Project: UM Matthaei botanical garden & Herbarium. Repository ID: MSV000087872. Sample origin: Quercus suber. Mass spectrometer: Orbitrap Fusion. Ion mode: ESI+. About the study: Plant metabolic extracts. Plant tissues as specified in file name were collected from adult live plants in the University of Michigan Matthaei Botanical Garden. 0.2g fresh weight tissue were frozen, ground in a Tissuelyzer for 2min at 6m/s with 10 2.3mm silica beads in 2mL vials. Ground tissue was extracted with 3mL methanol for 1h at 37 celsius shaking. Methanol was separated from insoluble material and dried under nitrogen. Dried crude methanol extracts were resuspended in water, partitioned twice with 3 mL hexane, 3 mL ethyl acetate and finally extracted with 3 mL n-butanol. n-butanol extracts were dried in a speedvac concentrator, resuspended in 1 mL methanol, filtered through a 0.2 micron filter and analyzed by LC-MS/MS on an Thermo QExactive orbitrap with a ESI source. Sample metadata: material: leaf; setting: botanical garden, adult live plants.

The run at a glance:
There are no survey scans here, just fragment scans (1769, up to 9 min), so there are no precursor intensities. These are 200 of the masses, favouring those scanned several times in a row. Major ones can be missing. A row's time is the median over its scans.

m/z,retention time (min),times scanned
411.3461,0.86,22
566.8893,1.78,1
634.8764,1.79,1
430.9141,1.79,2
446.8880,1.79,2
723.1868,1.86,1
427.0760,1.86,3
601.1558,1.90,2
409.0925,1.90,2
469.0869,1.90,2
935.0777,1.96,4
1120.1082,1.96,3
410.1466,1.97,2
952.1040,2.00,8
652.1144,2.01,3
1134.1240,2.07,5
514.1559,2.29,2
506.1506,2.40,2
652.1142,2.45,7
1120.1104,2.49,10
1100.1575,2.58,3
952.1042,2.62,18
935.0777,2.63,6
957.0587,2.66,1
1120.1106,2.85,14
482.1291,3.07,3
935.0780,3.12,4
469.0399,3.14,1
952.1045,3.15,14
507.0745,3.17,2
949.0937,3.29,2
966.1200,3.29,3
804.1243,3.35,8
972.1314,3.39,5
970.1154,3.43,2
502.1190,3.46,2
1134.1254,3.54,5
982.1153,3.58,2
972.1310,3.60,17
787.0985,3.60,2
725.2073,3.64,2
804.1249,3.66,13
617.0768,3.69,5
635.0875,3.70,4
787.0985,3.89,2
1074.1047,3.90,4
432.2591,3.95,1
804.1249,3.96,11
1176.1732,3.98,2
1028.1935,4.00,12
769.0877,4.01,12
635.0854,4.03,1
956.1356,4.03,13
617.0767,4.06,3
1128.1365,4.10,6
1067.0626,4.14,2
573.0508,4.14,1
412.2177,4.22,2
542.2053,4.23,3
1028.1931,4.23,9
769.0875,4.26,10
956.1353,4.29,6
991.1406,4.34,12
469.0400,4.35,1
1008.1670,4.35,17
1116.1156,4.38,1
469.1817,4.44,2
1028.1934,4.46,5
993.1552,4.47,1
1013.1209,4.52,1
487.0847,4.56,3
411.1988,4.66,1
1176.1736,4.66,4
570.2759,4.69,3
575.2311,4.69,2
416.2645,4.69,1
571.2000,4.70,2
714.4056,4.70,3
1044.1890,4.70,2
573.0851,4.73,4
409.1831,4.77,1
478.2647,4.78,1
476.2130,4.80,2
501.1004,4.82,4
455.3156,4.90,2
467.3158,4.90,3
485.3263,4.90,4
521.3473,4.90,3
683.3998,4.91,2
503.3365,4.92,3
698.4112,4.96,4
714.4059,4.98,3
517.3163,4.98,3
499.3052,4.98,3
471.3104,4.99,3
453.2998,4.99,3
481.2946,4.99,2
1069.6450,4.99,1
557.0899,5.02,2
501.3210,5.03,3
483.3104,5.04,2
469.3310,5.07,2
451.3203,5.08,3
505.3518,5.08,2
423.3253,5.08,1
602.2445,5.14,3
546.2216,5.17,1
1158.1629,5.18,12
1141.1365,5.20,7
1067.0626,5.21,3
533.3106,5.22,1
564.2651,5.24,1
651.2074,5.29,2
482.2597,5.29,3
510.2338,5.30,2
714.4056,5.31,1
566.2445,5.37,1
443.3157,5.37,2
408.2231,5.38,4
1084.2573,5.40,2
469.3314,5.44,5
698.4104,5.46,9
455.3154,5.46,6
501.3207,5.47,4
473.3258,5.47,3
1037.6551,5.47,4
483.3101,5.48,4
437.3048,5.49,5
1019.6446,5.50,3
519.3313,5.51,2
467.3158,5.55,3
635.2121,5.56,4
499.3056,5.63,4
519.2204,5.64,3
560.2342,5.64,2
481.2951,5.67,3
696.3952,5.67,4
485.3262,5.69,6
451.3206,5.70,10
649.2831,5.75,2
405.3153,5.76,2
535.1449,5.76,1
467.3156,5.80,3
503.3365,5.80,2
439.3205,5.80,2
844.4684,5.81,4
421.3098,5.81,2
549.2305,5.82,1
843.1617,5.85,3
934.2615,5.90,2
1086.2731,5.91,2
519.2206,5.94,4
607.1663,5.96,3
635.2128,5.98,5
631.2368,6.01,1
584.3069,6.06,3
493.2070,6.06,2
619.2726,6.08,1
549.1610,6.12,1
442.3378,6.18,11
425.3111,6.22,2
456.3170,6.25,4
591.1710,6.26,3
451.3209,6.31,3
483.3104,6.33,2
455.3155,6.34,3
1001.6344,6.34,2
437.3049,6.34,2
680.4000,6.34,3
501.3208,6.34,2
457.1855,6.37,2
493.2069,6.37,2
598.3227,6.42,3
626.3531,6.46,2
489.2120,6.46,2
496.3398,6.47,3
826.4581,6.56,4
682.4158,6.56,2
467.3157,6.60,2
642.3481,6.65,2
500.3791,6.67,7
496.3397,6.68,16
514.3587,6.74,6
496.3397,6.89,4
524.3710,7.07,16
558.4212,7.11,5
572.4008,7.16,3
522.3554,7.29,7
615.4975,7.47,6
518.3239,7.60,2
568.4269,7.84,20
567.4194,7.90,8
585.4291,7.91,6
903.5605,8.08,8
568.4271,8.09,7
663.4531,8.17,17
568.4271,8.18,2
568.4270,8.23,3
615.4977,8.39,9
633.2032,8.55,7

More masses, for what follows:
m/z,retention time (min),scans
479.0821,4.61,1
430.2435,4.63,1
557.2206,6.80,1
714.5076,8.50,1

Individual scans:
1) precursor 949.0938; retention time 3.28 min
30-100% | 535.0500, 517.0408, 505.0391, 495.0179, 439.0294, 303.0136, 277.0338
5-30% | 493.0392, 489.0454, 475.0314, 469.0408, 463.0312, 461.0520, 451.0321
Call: Tentatively COC1c2c(O)c(O)c(O)c3c2C(=O)OC1C1OC(=O)c2c(c(O)c(O)c(O)c2-3)-c2c(cc(O)c(O)c2O)C(=O)OC2COC(=O)c3cc(O)c(O)c(O)c3-c3c(cc(O)c(O)c3O)C(=O)OC21 or a related isomer (C42H28O26, [M+H]+). Confidence 0.51.
Assigned peaks:
  535.0500: C26H15O13+
  505.0391: C25H13O12+
  493.0392: C24H13O12+
  489.0454: C25H13O11+
  469.0408: C22H13O12+
  439.0294: C21H11O11+
  277.0338: C13H9O7+

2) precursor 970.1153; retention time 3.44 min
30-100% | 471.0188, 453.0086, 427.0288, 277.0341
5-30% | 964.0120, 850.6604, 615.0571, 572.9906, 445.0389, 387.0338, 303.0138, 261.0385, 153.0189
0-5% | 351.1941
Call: Tentatively O=C(O)c1cc(O)c(O)c(O)c1Oc1cc2c(c(O)c1O)-c1c(cc(O)c(O)c1O)C(=O)OC1C(COC2=O)OC(O)C2OC(=O)c3cc(O)c(O)c(O)c3-c3c(cc(O)c(O)c3O)C(=O)OC21 or a related isomer (C41H28O27, [M+NH4]+). Confidence 0.53. Class: Tannins.
Assigned peaks:
  471.0188: C21H11O13+
  427.0288: C20H11O11+
  387.0338: C18H11O10+
  277.0341: C13H9O7+
  261.0385: C13H9O6+
  153.0189: C7H5O4+

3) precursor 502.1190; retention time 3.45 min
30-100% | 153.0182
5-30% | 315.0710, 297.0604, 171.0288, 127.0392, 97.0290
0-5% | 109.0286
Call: Neutral formula C20H20O14 ([M+NH4]+); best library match [3,4,5-trihydroxy-6-(3,4,5-trihydroxybenzoyl)oxyoxan-2-yl]methyl 3,4,5-trihydroxybenzoate, SMILES C1(COC(=O)c2cc(O)c(O)c(O)c2)OC(OC(=O)c2cc(O)c(O)c(O)c2)C(O)C(O)C1O. Stereochemistry is not determined.
Assigned peaks:
  315.0710: C13H15O9+
  297.0604: C13H13O8+
  171.0288: C7H7O5+
  153.0182: C7H5O4+
  127.0392: C6H7O3+
  109.0286: C6H5O2+
  97.0290: C5H5O2+

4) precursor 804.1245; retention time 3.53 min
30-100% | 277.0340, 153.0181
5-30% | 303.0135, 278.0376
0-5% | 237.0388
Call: Tentatively O=C(OC1OC2COC(=O)c3cc(O)c(O)c(O)c3-c3c(cc(O)c(O)c3O)C(=O)OC(C2O)C1OC(=O)c1cc(O)c(O)c(O)c1)c1cc(O)c(O)c(O)c1 or a related isomer (C34H26O22, [M+NH4]+). Confidence 0.52. Class: Tannins.
Assigned peaks:
  277.0340: C13H9O7+
  153.0181: C7H5O4+

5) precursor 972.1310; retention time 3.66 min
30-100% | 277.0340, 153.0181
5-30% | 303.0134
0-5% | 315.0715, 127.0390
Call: Tentatively O=C(O)c1cc(O)c(Oc2c(C(=O)OC3C(O)OC4COC(=O)c5cc(O)c(O)c(O)c5-c5c(cc(O)c(O)c5O)C(=O)OC4C3OC(=O)c3cc(O)c(O)c(O)c3)cc(O)c(O)c2O)c(O)c1 or a related isomer (C41H30O27, [M+NH4]+). Confidence 0.51.
Assigned peaks:
  315.0715: C13H15O9+
  277.0340: C13H9O7+
  153.0181: C7H5O4+

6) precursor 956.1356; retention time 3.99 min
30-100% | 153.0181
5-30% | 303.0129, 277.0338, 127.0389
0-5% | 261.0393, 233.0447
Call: Tentatively Tellimagrandin II, O=C(OC1OC2COC(=O)c3cc(O)c(O)c(O)c3-c3c(cc(O)c(O)c3O)C(=O)OC2C(OC(=O)c2cc(O)c(O)c(O)c2)C1OC(=O)c1cc(O)c(O)c(O)c1)c1cc(O)c(O)c(O)c1 or a related isomer (C41H30O26, [M+NH4]+). Confidence 0.52. Class: Tannins.
Assigned peaks:
  277.0338: C13H9O7+
  153.0181: C7H5O4+
  127.0389: C6H7O3+
Candidates for C41H30O26 [M+NH4]+, with the chance of each:
  33% Tellimagrandin II, O=C(OC1OC2COC(=O)c3cc(O)c(O)c(O)c3-c3c(cc(O)c(O)c3O)C(=O)OC2C(OC(=O)c2cc(O)c(O)c(O)c2)C1OC(=O)c1cc(O)c(O)c(O)c1)c1cc(O)c(O)c(O)c1
  17% Nupharin A, O=C(OCC1OC(OC(=O)c2cc(O)c(O)c(O)c2)C(OC(=O)c2cc(O)c(O)c(O)c2)C2OC(=O)c3cc(O)c(O)c(O)c3-c3c(cc(O)c(O)c3O)C(=O)OC12)c1cc(O)c(O)c(O)c1
  5% Punicafolin, O=C(OC1OC2COC(=O)c3cc(O)c(O)c(O)c3-c3c(cc(O)c(O)c3O)C(=O)OC(C2OC(=O)c2cc(O)c(O)c(O)c2)C1OC(=O)c1cc(O)c(O)c(O)c1)c1cc(O)c(O)c(O)c1
  4% O=C1C(O)=CC2C(=O)OC3C(OC(=O)c4cc(O)c(O)c(O)c4)OC(COC(=O)c4cc(O)c(O)c(O)c4)C(OC(=O)c4cc(O)c(O)c(O)c4C2=C1O)C3OC(=O)c1cc(O)c(O)c(O)c1
  41% something else

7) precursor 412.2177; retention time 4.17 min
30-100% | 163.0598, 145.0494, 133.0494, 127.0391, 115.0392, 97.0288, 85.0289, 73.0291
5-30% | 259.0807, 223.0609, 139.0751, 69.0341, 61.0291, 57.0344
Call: Putatively 3-Hexenylvicianoside (C17H30O10, [M+NH4]+): CCC=CCCOC1OC(COC2OCC(O)C(O)C2O)C(O)C(O)C1O Isomers are not excluded.
Assigned peaks:
  223.0609: C11H11O5+
  163.0598: C6H11O5+
  145.0494: C6H9O4+
  139.0751: C8H11O2+
  133.0494: C5H9O4+
  127.0391: C6H7O3+
  115.0392: C5H7O3+
  97.0288: C5H5O2+
  85.0289: C4H5O2+
  73.0291: C3H5O2+
  69.0341: C4H5O+
  61.0291: C2H5O2+
  57.0344: C3H5O+

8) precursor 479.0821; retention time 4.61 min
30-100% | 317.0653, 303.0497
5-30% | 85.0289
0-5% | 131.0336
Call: [M+H]+ of C21H18O13. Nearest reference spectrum Quercetin-3-O-glucuronide, O=C(O)C1OC(Oc2c(-c3ccc(O)c(O)c3)oc3cc(O)cc(O)c3c2=O)C(O)C(O)C1O; the fit is partial, so an isomer is as likely.
Assigned peaks:
  303.0497: C15H11O7+
  131.0336: C5H7O4+
  85.0289: C4H5O2+

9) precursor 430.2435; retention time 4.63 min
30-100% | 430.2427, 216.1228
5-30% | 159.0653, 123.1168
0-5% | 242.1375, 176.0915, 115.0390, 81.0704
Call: Likely COC(=O)CCC(=O)OCCN1C(C)(C)CC(OC(=O)CCC(=O)OC)CC1(C)C (C21H35NO8, [M+H]+). Confidence 0.77.
Assigned peaks:
  430.2427: C21H36NO8+ precursor
  216.1228: C10H18NO4+
  176.0915: C7H14NO4+
  159.0653: C7H11O4+
  123.1168: C9H15+
Candidates for C21H35NO8 [M+H]+, with the chance of each:
  77% COC(=O)CCC(=O)OCCN1C(C)(C)CC(OC(=O)CCC(=O)OC)CC1(C)C
  23% something else

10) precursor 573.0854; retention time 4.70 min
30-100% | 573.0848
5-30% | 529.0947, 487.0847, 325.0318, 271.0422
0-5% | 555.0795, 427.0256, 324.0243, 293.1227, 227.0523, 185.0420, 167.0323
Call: [M+Na]+ of C24H22O15. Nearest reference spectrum Quercetin 3-O-malonylglucoside, C(OC(=O)CC(=O)O)C1OC(Oc2c(-c3ccc(O)c(O)c3)oc3cc(O)cc(O)c3c2=O)C(O)C(O)C1O; the fit is partial, so an isomer is as likely.
Assigned peaks:
  573.0848: C24H22NaO15+ precursor
  529.0947: C23H22NaO13+ (CO2 lost)
  487.0847: C21H20NaO12+ (C3H2O3 lost)
  325.0318: C15H10NaO7+
  324.0243: C15H9NaO7+•
  271.0422: C9H12NaO8+
  227.0523: C8H12NaO6+
  185.0420: C6H10NaO5+
  167.0323: C6H8NaO4+

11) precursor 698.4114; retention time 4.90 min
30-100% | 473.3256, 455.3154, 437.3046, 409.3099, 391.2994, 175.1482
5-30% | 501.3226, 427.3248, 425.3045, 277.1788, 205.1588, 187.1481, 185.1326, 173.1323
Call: Tentatively CC1(C)CCC2(C(=O)OC3OC(CO)C(O)C(O)C3O)CCC3(C)C(=CCC4C5(C)CC(O)C(O)C(C)(OC=O)C5CCC43C)C2C1O or a related isomer (C36H56O12, [M+NH4]+). Confidence 0.52. Class: Prenol lipids.
Assigned peaks:
  501.3226: C30H45O6+
  473.3256: C29H45O5+
  455.3154: C29H43O4+
  425.3045: C28H41O3+
  409.3099: C28H41O2+
  205.1588: C14H21O+
  187.1481: C14H19+
  185.1326: C14H17+
  175.1482: C13H19+
  173.1323: C13H17+

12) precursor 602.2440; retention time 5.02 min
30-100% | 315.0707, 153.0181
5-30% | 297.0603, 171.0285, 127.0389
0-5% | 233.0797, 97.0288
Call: Tentatively CC(C)(O)C=C1C(=O)C(C)(C)C(=O)C(C)(C)C1(O)OC1OC(COC(=O)c2cc(O)c(O)c(O)c2)C(O)C(O)C1O or a related isomer (C27H36O14, [M+NH4]+). Confidence 0.52.
Assigned peaks:
  315.0707: C13H15O9+
  297.0603: C13H13O8+
  171.0285: C7H7O5+
  153.0181: C7H5O4+
  127.0389: C6H7O3+
  97.0288: C5H5O2+

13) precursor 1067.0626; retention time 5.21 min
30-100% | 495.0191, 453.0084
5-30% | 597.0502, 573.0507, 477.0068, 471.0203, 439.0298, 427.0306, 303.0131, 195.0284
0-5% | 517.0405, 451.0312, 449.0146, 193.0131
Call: Tentatively O=C1OCC2OC(O)C3OC(=O)c4cc(O)c(O)c(O)c4-c4c(cc(O)c(O)c4O)C(=O)OC3C2OC(=O)c2cc(O)c(O)c(O)c2-c2c(O)c(O)c3oc(=O)c4c(c(O)c(O)c5oc(=O)c2c3c54)-c2cc1c(O)c(O)c2O or a related isomer (C48H28O30, [M+H-H2O]+). Confidence 0.52.
Assigned peaks:
  471.0203: C21H11O13+
  439.0298: C21H11O11+
  427.0306: C20H11O11+
  195.0284: C9H7O5+
  193.0131: C9H5O5+

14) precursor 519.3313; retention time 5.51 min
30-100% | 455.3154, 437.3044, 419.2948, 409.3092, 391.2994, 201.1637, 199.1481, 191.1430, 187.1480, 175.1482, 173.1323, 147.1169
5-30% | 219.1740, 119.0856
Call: [M+H]+ of C30H46O7; probably CC1(C)CCC2(C(=O)O)CCC3(C)C(=CCC4C5(C)CC(O)C(O)C(C)(C(=O)O)C5CCC43C)C2C1O or a near isomer. Confidence 0.71.
Assigned peaks:
  455.3154: C29H43O4+ (CH2O2 + H2O lost)
  437.3044: C29H41O3+
  419.2948: C29H39O2+
  409.3092: C28H41O2+
  391.2994: C28H39O+
  219.1740: C15H23O+
  201.1637: C15H21+
  199.1481: C15H19+
  191.1430: C13H19O+
  187.1480: C14H19+
  175.1482: C13H19+
  173.1323: C13H17+
  147.1169: C11H15+
  119.0856: C9H11+

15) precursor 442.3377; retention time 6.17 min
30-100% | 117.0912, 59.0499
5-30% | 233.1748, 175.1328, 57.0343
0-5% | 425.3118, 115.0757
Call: Likely PPG (7), CC(O)COC(C)COC(C)COC(C)COC(C)COC(C)COC(C)CO (C21H44O8, [M+NH4]+). Confidence 0.86. Class: Organooxygen compounds.
Assigned peaks:
  425.3118: C21H45O8+ (NH3 lost)
  233.1748: C12H25O4+
  175.1328: C9H19O3+
  117.0912: C6H13O2+
  115.0757: C6H11O2+
  59.0499: C3H7O+
  57.0343: C3H5O+
Candidates for C21H44O8 [M+NH4]+, with the chance of each:
  86% PPG (7), CC(O)COC(C)COC(C)COC(C)COC(C)COC(C)COC(C)CO
  3% CC(O)COCC(C)OCC(C)OCC(C)OCC(C)OCC(C)OCC(C)O
  11% something else

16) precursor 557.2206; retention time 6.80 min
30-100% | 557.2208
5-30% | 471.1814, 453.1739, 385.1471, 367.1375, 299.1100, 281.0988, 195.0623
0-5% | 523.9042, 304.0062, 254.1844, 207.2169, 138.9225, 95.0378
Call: Likely CC(O)CC(=O)OC(C)CC(=O)OC(C)CC(=O)OC(C)CC(=O)OC(C)CC(=O)OC(C)CC(=O)O (C24H38O13, [M+Na]+). Confidence 0.77. Class: Carboxylic acids and derivatives.
Assigned peaks:
  557.2208: C24H38NaO13+ precursor
  453.1739: C20H30NaO10+
  385.1471: C16H26NaO9+
  367.1375: C16H24NaO8+
  304.0062: C10H8O11+•
  299.1100: C12H20NaO7+
  281.0988: C12H18NaO6+
  195.0623: C8H12NaO4+
Candidates for C24H38O13 [M+Na]+, with the chance of each:
  77% CC(O)CC(=O)OC(C)CC(=O)OC(C)CC(=O)OC(C)CC(=O)OC(C)CC(=O)OC(C)CC(=O)O
  23% something else

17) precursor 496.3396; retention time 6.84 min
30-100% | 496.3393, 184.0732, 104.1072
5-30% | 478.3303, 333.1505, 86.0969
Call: Level 3: LPC 16:0 | C24H50NO7P | [M+H]+.
Assigned peaks:
  496.3393: C24H51NO7P+ precursor
  478.3303: C24H49NO6P+ (H2O lost)
  184.0732: C5H15NO4P+
  104.1072: C5H14NO+
  86.0969: C5H12N+

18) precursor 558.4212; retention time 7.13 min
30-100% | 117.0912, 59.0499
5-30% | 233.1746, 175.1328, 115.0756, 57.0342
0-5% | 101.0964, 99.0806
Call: C27H56O10, seen as [M+NH4]+; assigned to PPG (9), CC(O)COC(C)COC(C)COC(C)COC(C)COC(C)COC(C)COC(C)COC(C)CO. Confidence 0.97.
Assigned peaks:
  233.1746: C12H25O4+
  175.1328: C9H19O3+
  117.0912: C6H13O2+
  115.0756: C6H11O2+
  59.0499: C3H7O+
  57.0342: C3H5O+
Candidates for C27H56O10 [M+NH4]+, with the chance of each:
  97% PPG (9), CC(O)COC(C)COC(C)COC(C)COC(C)COC(C)COC(C)COC(C)COC(C)CO
  3% something else

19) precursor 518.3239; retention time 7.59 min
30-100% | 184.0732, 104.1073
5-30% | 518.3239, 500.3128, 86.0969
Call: Lipid: LPC 18:3 (C26H48NO7P, [M+H]+).
Assigned peaks:
  518.3239: C26H49NO7P+ precursor
  500.3128: C26H47NO6P+ (H2O lost)
  184.0732: C5H15NO4P+
  104.1073: C5H14NO+
  86.0969: C5H12N+

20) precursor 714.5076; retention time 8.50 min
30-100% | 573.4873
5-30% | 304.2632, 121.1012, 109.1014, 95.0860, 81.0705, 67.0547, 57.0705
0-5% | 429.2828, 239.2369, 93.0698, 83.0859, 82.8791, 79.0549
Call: Level 3: PE 34:3 | C39H72NO8P | [M+H]+.
Assigned peaks:
  573.4873: C37H65O4+
  304.2632: C20H34NO+
  239.2369: C16H31O+
  121.1012: C9H13+
  109.1014: C8H13+
  95.0860: C7H11+
  93.0698: C7H9+
  83.0859: C6H11+
  81.0705: C6H9+
  79.0549: C6H7+
  67.0547: C5H7+
  57.0705: C4H9+

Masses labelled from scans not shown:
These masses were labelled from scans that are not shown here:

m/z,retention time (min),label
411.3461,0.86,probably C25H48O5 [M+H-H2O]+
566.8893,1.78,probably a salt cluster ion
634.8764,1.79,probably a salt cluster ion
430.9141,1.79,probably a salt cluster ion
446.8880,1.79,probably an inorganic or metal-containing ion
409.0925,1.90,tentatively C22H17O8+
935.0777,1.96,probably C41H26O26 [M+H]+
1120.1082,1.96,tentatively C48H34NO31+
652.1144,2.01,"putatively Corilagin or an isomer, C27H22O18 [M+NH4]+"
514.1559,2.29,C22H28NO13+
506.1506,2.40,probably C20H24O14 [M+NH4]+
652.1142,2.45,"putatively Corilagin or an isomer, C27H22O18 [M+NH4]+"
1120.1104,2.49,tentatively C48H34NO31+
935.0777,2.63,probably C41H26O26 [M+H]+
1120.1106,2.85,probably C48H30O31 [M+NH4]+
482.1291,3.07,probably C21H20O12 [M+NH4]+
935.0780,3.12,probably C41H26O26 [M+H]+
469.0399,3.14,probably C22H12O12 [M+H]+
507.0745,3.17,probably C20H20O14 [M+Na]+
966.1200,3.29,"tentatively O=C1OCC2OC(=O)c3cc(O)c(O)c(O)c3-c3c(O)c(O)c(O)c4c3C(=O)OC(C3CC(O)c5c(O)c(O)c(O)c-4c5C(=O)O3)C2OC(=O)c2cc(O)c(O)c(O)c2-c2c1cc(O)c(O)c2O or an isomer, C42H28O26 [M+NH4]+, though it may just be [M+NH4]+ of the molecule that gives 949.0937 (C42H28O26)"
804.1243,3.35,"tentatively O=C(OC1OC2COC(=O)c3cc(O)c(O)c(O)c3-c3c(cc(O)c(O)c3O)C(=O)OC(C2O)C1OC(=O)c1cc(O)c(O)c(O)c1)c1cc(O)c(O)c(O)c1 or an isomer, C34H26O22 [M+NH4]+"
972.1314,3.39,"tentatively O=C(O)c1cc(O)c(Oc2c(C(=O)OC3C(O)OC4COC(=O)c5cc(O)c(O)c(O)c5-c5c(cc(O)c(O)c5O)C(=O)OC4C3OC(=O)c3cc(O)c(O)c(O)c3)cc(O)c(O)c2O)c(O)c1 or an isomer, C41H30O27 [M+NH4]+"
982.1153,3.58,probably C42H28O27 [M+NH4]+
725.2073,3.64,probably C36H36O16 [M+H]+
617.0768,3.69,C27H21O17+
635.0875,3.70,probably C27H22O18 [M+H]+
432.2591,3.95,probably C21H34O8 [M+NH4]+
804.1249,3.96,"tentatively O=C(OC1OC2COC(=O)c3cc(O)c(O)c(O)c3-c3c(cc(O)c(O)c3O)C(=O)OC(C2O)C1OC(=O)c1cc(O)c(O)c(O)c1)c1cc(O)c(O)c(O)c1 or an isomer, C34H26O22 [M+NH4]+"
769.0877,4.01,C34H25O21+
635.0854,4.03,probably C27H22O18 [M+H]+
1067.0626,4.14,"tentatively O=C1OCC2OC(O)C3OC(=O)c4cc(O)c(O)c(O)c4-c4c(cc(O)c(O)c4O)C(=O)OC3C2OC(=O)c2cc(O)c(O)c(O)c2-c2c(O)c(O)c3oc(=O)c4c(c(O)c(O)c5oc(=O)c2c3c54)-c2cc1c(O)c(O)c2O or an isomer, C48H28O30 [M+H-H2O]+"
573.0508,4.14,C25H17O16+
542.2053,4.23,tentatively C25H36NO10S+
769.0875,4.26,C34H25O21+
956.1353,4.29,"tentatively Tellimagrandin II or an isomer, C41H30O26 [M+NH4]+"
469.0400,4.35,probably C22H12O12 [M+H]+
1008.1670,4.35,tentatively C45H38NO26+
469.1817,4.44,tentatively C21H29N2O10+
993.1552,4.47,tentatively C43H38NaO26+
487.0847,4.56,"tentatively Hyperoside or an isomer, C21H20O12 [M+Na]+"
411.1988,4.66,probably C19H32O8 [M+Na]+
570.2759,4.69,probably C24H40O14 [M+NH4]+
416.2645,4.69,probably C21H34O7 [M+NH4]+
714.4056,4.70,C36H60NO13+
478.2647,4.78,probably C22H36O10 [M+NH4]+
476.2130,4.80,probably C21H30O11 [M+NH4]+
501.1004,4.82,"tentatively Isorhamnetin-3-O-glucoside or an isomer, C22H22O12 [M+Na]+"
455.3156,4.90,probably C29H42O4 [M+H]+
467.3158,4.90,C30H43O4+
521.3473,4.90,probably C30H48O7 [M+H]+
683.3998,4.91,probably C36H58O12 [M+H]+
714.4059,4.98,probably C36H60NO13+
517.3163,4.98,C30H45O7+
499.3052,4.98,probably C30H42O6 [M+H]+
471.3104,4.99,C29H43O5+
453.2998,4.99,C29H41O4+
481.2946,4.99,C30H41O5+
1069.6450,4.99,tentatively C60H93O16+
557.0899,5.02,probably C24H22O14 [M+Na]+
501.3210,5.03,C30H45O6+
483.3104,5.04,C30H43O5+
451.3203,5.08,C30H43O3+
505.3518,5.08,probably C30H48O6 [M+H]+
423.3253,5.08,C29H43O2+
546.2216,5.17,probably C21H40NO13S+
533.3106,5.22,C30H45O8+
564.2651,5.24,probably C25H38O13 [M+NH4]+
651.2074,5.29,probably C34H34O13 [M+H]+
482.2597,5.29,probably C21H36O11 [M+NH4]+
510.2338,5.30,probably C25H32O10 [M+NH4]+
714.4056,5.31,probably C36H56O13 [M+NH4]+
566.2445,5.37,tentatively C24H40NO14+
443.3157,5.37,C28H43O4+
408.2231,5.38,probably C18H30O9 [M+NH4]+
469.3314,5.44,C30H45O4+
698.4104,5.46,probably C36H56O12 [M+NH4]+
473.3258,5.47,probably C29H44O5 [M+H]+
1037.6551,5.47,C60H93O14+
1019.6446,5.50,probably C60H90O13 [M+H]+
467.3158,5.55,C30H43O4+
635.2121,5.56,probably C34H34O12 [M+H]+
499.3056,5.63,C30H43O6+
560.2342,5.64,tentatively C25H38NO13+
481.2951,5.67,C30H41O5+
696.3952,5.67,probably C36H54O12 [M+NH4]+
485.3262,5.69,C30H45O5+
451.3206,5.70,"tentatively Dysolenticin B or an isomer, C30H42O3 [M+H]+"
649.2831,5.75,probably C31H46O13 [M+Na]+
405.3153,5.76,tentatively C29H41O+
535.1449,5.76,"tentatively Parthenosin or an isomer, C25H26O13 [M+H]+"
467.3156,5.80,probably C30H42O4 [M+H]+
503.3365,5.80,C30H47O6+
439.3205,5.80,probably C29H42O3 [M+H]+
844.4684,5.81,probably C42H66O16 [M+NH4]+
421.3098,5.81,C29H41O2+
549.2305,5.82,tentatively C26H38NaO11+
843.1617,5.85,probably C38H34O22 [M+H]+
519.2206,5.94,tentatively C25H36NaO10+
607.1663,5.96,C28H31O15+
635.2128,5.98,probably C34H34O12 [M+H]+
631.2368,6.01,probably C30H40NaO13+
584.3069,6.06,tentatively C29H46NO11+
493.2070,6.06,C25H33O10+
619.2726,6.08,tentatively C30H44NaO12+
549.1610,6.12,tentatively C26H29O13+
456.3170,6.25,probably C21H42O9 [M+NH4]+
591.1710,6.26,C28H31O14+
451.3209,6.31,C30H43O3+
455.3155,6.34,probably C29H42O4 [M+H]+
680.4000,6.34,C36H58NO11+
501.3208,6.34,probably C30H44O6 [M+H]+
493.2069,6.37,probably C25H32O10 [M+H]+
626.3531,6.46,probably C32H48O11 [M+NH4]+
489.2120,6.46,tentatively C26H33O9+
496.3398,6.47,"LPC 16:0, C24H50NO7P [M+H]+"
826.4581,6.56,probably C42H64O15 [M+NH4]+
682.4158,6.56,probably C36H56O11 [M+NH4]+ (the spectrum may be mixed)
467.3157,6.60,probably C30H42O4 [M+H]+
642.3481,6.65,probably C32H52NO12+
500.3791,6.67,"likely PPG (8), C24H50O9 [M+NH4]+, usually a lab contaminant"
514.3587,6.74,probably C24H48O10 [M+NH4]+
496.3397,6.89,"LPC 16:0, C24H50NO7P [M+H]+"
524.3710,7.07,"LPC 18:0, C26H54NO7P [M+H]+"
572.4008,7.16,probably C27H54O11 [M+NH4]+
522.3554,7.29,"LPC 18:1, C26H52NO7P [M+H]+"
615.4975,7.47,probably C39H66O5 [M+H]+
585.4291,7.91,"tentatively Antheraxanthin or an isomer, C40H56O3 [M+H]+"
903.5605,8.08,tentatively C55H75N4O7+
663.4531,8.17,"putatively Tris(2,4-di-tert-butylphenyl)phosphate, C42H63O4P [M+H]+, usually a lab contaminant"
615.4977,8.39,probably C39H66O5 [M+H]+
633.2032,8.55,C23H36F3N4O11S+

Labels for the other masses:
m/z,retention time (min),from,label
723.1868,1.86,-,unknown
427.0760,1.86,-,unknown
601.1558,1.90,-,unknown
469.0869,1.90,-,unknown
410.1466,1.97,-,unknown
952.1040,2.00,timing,probably [M+NH4]+ of the molecule that gives 935.0777 (C41H26O26)
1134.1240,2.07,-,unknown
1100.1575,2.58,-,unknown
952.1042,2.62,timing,probably [M+NH4]+ of the molecule that gives 935.0777 (C41H26O26)
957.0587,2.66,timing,probably [M+Na]+ of the molecule that gives 935.0777 (C41H26O26)
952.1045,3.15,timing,probably [M+NH4]+ of the molecule that gives 935.0780 (C41H26O26)
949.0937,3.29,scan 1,"tentatively COC1c2c(O)c(O)c(O)c3c2C(=O)OC1C1OC(=O)c2c(c(O)c(O)c(O)c2-3)-c2c(cc(O)c(O)c2O)C(=O)OC2COC(=O)c3cc(O)c(O)c(O)c3-c3c(cc(O)c(O)c3O)C(=O)OC21 or an isomer, C42H28O26 [M+H]+"
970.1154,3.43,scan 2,"tentatively O=C(O)c1cc(O)c(O)c(O)c1Oc1cc2c(c(O)c1O)-c1c(cc(O)c(O)c1O)C(=O)OC1C(COC2=O)OC(O)C2OC(=O)c3cc(O)c(O)c(O)c3-c3c(cc(O)c(O)c3O)C(=O)OC21 or an isomer, C41H28O27 [M+NH4]+"
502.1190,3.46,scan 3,"putatively [3,4,5-trihydroxy-6-(3,4,5-trihydroxybenzoyl)oxyoxan-2-yl]methyl 3,4,5-trihydroxybenzoate or an isomer, C20H20O14 [M+NH4]+"
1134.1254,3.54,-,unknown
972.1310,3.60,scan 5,"tentatively O=C(O)c1cc(O)c(Oc2c(C(=O)OC3C(O)OC4COC(=O)c5cc(O)c(O)c(O)c5-c5c(cc(O)c(O)c5O)C(=O)OC4C3OC(=O)c3cc(O)c(O)c(O)c3)cc(O)c(O)c2O)c(O)c1 or an isomer, C41H30O27 [M+NH4]+"
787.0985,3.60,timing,probably [M+H]+ of the molecule that gives 804.1249 (C34H26O22)
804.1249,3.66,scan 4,"tentatively O=C(OC1OC2COC(=O)c3cc(O)c(O)c(O)c3-c3c(cc(O)c(O)c3O)C(=O)OC(C2O)C1OC(=O)c1cc(O)c(O)c(O)c1)c1cc(O)c(O)c(O)c1 or an isomer, C34H26O22 [M+NH4]+"
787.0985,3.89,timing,probably [M+H]+ of the molecule that gives 804.1249 (C34H26O22)
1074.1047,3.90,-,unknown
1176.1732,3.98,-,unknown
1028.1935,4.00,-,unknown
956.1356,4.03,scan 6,"tentatively Tellimagrandin II or an isomer, C41H30O26 [M+NH4]+"
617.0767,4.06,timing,probably [M+H-H2O]+ of the molecule that gives 635.0854 (C27H22O18)
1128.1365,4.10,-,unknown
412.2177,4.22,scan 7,"putatively 3-Hexenylvicianoside or an isomer, C17H30O10 [M+NH4]+"
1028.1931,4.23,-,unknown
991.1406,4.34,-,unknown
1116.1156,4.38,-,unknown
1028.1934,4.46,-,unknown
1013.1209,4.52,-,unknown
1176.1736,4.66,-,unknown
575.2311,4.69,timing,probably [M+Na]+ of the molecule that gives 570.2759 (C24H40O14)
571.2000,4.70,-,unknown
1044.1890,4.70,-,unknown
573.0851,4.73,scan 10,"tentatively Quercetin 3-O-malonylglucoside or an isomer, C24H22O15 [M+Na]+"
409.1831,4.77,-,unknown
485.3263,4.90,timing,probably [M+H-2H2O]+ of the molecule that gives 521.3473 (C30H48O7)
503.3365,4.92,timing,probably [M+H-H2O]+ of the molecule that gives 521.3473 (C30H48O7)
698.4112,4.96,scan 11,"tentatively CC1(C)CCC2(C(=O)OC3OC(CO)C(O)C(O)C3O)CCC3(C)C(=CCC4C5(C)CC(O)C(O)C(C)(OC=O)C5CCC43C)C2C1O or an isomer, C36H56O12 [M+NH4]+"
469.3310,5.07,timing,probably [M+H-2H2O]+ of the molecule that gives 505.3518 (C30H48O6)
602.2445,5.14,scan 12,"tentatively CC(C)(O)C=C1C(=O)C(C)(C)C(=O)C(C)(C)C1(O)OC1OC(COC(=O)c2cc(O)c(O)c(O)c2)C(O)C(O)C1O or an isomer, C27H36O14 [M+NH4]+"
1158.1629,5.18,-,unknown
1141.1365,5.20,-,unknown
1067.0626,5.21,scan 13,"tentatively O=C1OCC2OC(O)C3OC(=O)c4cc(O)c(O)c(O)c4-c4c(cc(O)c(O)c4O)C(=O)OC3C2OC(=O)c2cc(O)c(O)c(O)c2-c2c(O)c(O)c3oc(=O)c4c(c(O)c(O)c5oc(=O)c2c3c54)-c2cc1c(O)c(O)c2O or an isomer, C48H28O30 [M+H-H2O]+"
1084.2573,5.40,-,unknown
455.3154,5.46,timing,probably [M+H-H2O]+ of the molecule that gives 473.3258 (C29H44O5)
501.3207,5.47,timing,probably [M+H-H2O]+ of the molecule that gives 519.3313 (C30H46O7)
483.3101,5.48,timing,probably [M+H-2H2O]+ of the molecule that gives 519.3313 (C30H46O7)
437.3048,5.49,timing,probably [M+H-2H2O]+ of the molecule that gives 473.3258 (C29H44O5)
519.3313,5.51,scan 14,"likely CC1(C)CCC2(C(=O)O)CCC3(C)C(=CCC4C5(C)CC(O)C(O)C(C)(C(=O)O)C5CCC43C)C2C1O or an isomer, C30H46O7 [M+H]+"
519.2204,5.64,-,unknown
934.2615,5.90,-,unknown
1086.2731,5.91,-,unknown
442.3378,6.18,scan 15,"likely PPG (7), C21H44O8 [M+NH4]+, usually a lab contaminant"
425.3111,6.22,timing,"probably [M+H]+ of the molecule that gives 442.3378 (likely PPG (7)), usually a lab contaminant"
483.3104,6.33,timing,probably [M+H-H2O]+ of the molecule that gives 501.3208 (C30H44O6)
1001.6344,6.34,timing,probably [2M+H]+ of the molecule that gives 501.3208 (C30H44O6)
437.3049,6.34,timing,probably [M+H-H2O]+ of the molecule that gives 455.3155 (C29H42O4)
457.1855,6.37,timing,probably [M+H-2H2O]+ of the molecule that gives 493.2069 (C25H32O10)
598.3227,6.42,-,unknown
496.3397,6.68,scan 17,"LPC 16:0, C24H50NO7P [M+H]+"
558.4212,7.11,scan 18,"PPG (9), C27H56O10 [M+NH4]+, usually a lab contaminant"
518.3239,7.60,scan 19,"LPC 18:3, C26H48NO7P [M+H]+"
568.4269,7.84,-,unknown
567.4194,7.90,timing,probably [M+H-H2O]+ of the molecule that gives 585.4291 (tentatively Antheraxanthin or an isomer)
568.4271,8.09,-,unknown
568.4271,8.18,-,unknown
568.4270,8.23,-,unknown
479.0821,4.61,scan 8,"tentatively Quercetin-3-O-glucuronide or an isomer, C21H18O13 [M+H]+"
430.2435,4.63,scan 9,"likely COC(=O)CCC(=O)OCCN1C(C)(C)CC(OC(=O)CCC(=O)OC)CC1(C)C, C21H35NO8 [M+H]+, usually a lab contaminant"
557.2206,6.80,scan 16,"likely CC(O)CC(=O)OC(C)CC(=O)OC(C)CC(=O)OC(C)CC(=O)OC(C)CC(=O)OC(C)CC(=O)O, C24H38O13 [M+Na]+, usually a lab contaminant"
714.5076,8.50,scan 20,"PE 34:3, C39H72NO8P [M+H]+"

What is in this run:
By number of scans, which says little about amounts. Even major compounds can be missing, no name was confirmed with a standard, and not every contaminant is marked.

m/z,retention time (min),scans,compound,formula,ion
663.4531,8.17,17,"putatively Tris(2,4-di-tert-butylphenyl)phosphate, usually a lab contaminant",C42H63O4P,[M+H]+
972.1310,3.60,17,tentatively O=C(O)c1cc(O)c(Oc2c(C(=O)OC3C(O)OC4COC(=O)c5cc(O)c(O)c(O)c5-c5c(cc(O)c(O)c5O)C(=O)OC4C3OC(=O)c3cc(O)c(O)c(O)c3)cc(O)c(O)c2O)c(O)c1 or an isomer,C41H30O27,[M+NH4]+
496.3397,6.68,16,LPC 16:0,C24H50NO7P,[M+H]+
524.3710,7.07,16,LPC 18:0,C26H54NO7P,[M+H]+
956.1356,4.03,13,tentatively Tellimagrandin II or an isomer,C41H30O26,[M+NH4]+
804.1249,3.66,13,tentatively O=C(OC1OC2COC(=O)c3cc(O)c(O)c(O)c3-c3c(cc(O)c(O)c3O)C(=O)OC(C2O)C1OC(=O)c1cc(O)c(O)c(O)c1)c1cc(O)c(O)c(O)c1 or an isomer,C34H26O22,[M+NH4]+
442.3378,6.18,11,"likely PPG (7), usually a lab contaminant",C21H44O8,[M+NH4]+
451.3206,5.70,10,tentatively Dysolenticin B or an isomer,C30H42O3,[M+H]+
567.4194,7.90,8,tentatively Antheraxanthin or an isomer,C40H56O3,probably [M+H-H2O]+
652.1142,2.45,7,putatively Corilagin or an isomer,C27H22O18,[M+NH4]+
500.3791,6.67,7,"likely PPG (8), usually a lab contaminant",C24H50O9,[M+NH4]+
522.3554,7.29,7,LPC 18:1,C26H52NO7P,[M+H]+
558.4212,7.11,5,"PPG (9), usually a lab contaminant",C27H56O10,[M+NH4]+
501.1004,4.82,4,tentatively Isorhamnetin-3-O-glucoside or an isomer,C22H22O12,[M+Na]+
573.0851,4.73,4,tentatively Quercetin 3-O-malonylglucoside or an isomer,C24H22O15,[M+Na]+
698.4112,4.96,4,tentatively CC1(C)CCC2(C(=O)OC3OC(CO)C(O)C(O)C3O)CCC3(C)C(=CCC4C5(C)CC(O)C(O)C(C)(OC=O)C5CCC43C)C2C1O or an isomer,C36H56O12,[M+NH4]+
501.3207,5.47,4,likely CC1(C)CCC2(C(=O)O)CCC3(C)C(=CCC4C5(C)CC(O)C(O)C(C)(C(=O)O)C5CCC43C)C2C1O or an isomer,C30H46O7,probably [M+H-H2O]+
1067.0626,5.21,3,tentatively O=C1OCC2OC(O)C3OC(=O)c4cc(O)c(O)c(O)c4-c4c(cc(O)c(O)c4O)C(=O)OC3C2OC(=O)c2cc(O)c(O)c(O)c2-c2c(O)c(O)c3oc(=O)c4c(c(O)c(O)c5oc(=O)c2c3c54)-c2cc1c(O)c(O)c2O or an isomer,C48H28O30,[M+H-H2O]+
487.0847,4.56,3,tentatively Hyperoside or an isomer,C21H20O12,[M+Na]+
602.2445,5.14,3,tentatively CC(C)(O)C=C1C(=O)C(C)(C)C(=O)C(C)(C)C1(O)OC1OC(COC(=O)c2cc(O)c(O)c(O)c2)C(O)C(O)C1O or an isomer,C27H36O14,[M+NH4]+
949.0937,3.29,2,tentatively COC1c2c(O)c(O)c(O)c3c2C(=O)OC1C1OC(=O)c2c(c(O)c(O)c(O)c2-3)-c2c(cc(O)c(O)c2O)C(=O)OC2COC(=O)c3cc(O)c(O)c(O)c3-c3c(cc(O)c(O)c3O)C(=O)OC21 or an isomer,C42H28O26,[M+H]+
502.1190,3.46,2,"putatively [3,4,5-trihydroxy-6-(3,4,5-trihydroxybenzoyl)oxyoxan-2-yl]methyl 3,4,5-trihydroxybenzoate or an isomer",C20H20O14,[M+NH4]+
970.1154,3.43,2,tentatively O=C(O)c1cc(O)c(O)c(O)c1Oc1cc2c(c(O)c1O)-c1c(cc(O)c(O)c1O)C(=O)OC1C(COC2=O)OC(O)C2OC(=O)c3cc(O)c(O)c(O)c3-c3c(cc(O)c(O)c3O)C(=O)OC21 or an isomer,C41H28O27,[M+NH4]+
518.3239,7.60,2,LPC 18:3,C26H48NO7P,[M+H]+
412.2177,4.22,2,putatively 3-Hexenylvicianoside or an isomer,C17H30O10,[M+NH4]+
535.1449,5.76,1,tentatively Parthenosin or an isomer,C25H26O13,[M+H]+
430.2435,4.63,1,"likely COC(=O)CCC(=O)OCCN1C(C)(C)CC(OC(=O)CCC(=O)OC)CC1(C)C, usually a lab contaminant",C21H35NO8,[M+H]+
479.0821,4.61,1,tentatively Quercetin-3-O-glucuronide or an isomer,C21H18O13,[M+H]+
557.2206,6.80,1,"likely CC(O)CC(=O)OC(C)CC(=O)OC(C)CC(=O)OC(C)CC(=O)OC(C)CC(=O)OC(C)CC(=O)O, usually a lab contaminant",C24H38O13,[M+Na]+
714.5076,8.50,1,PE 34:3,C39H72NO8P,[M+H]+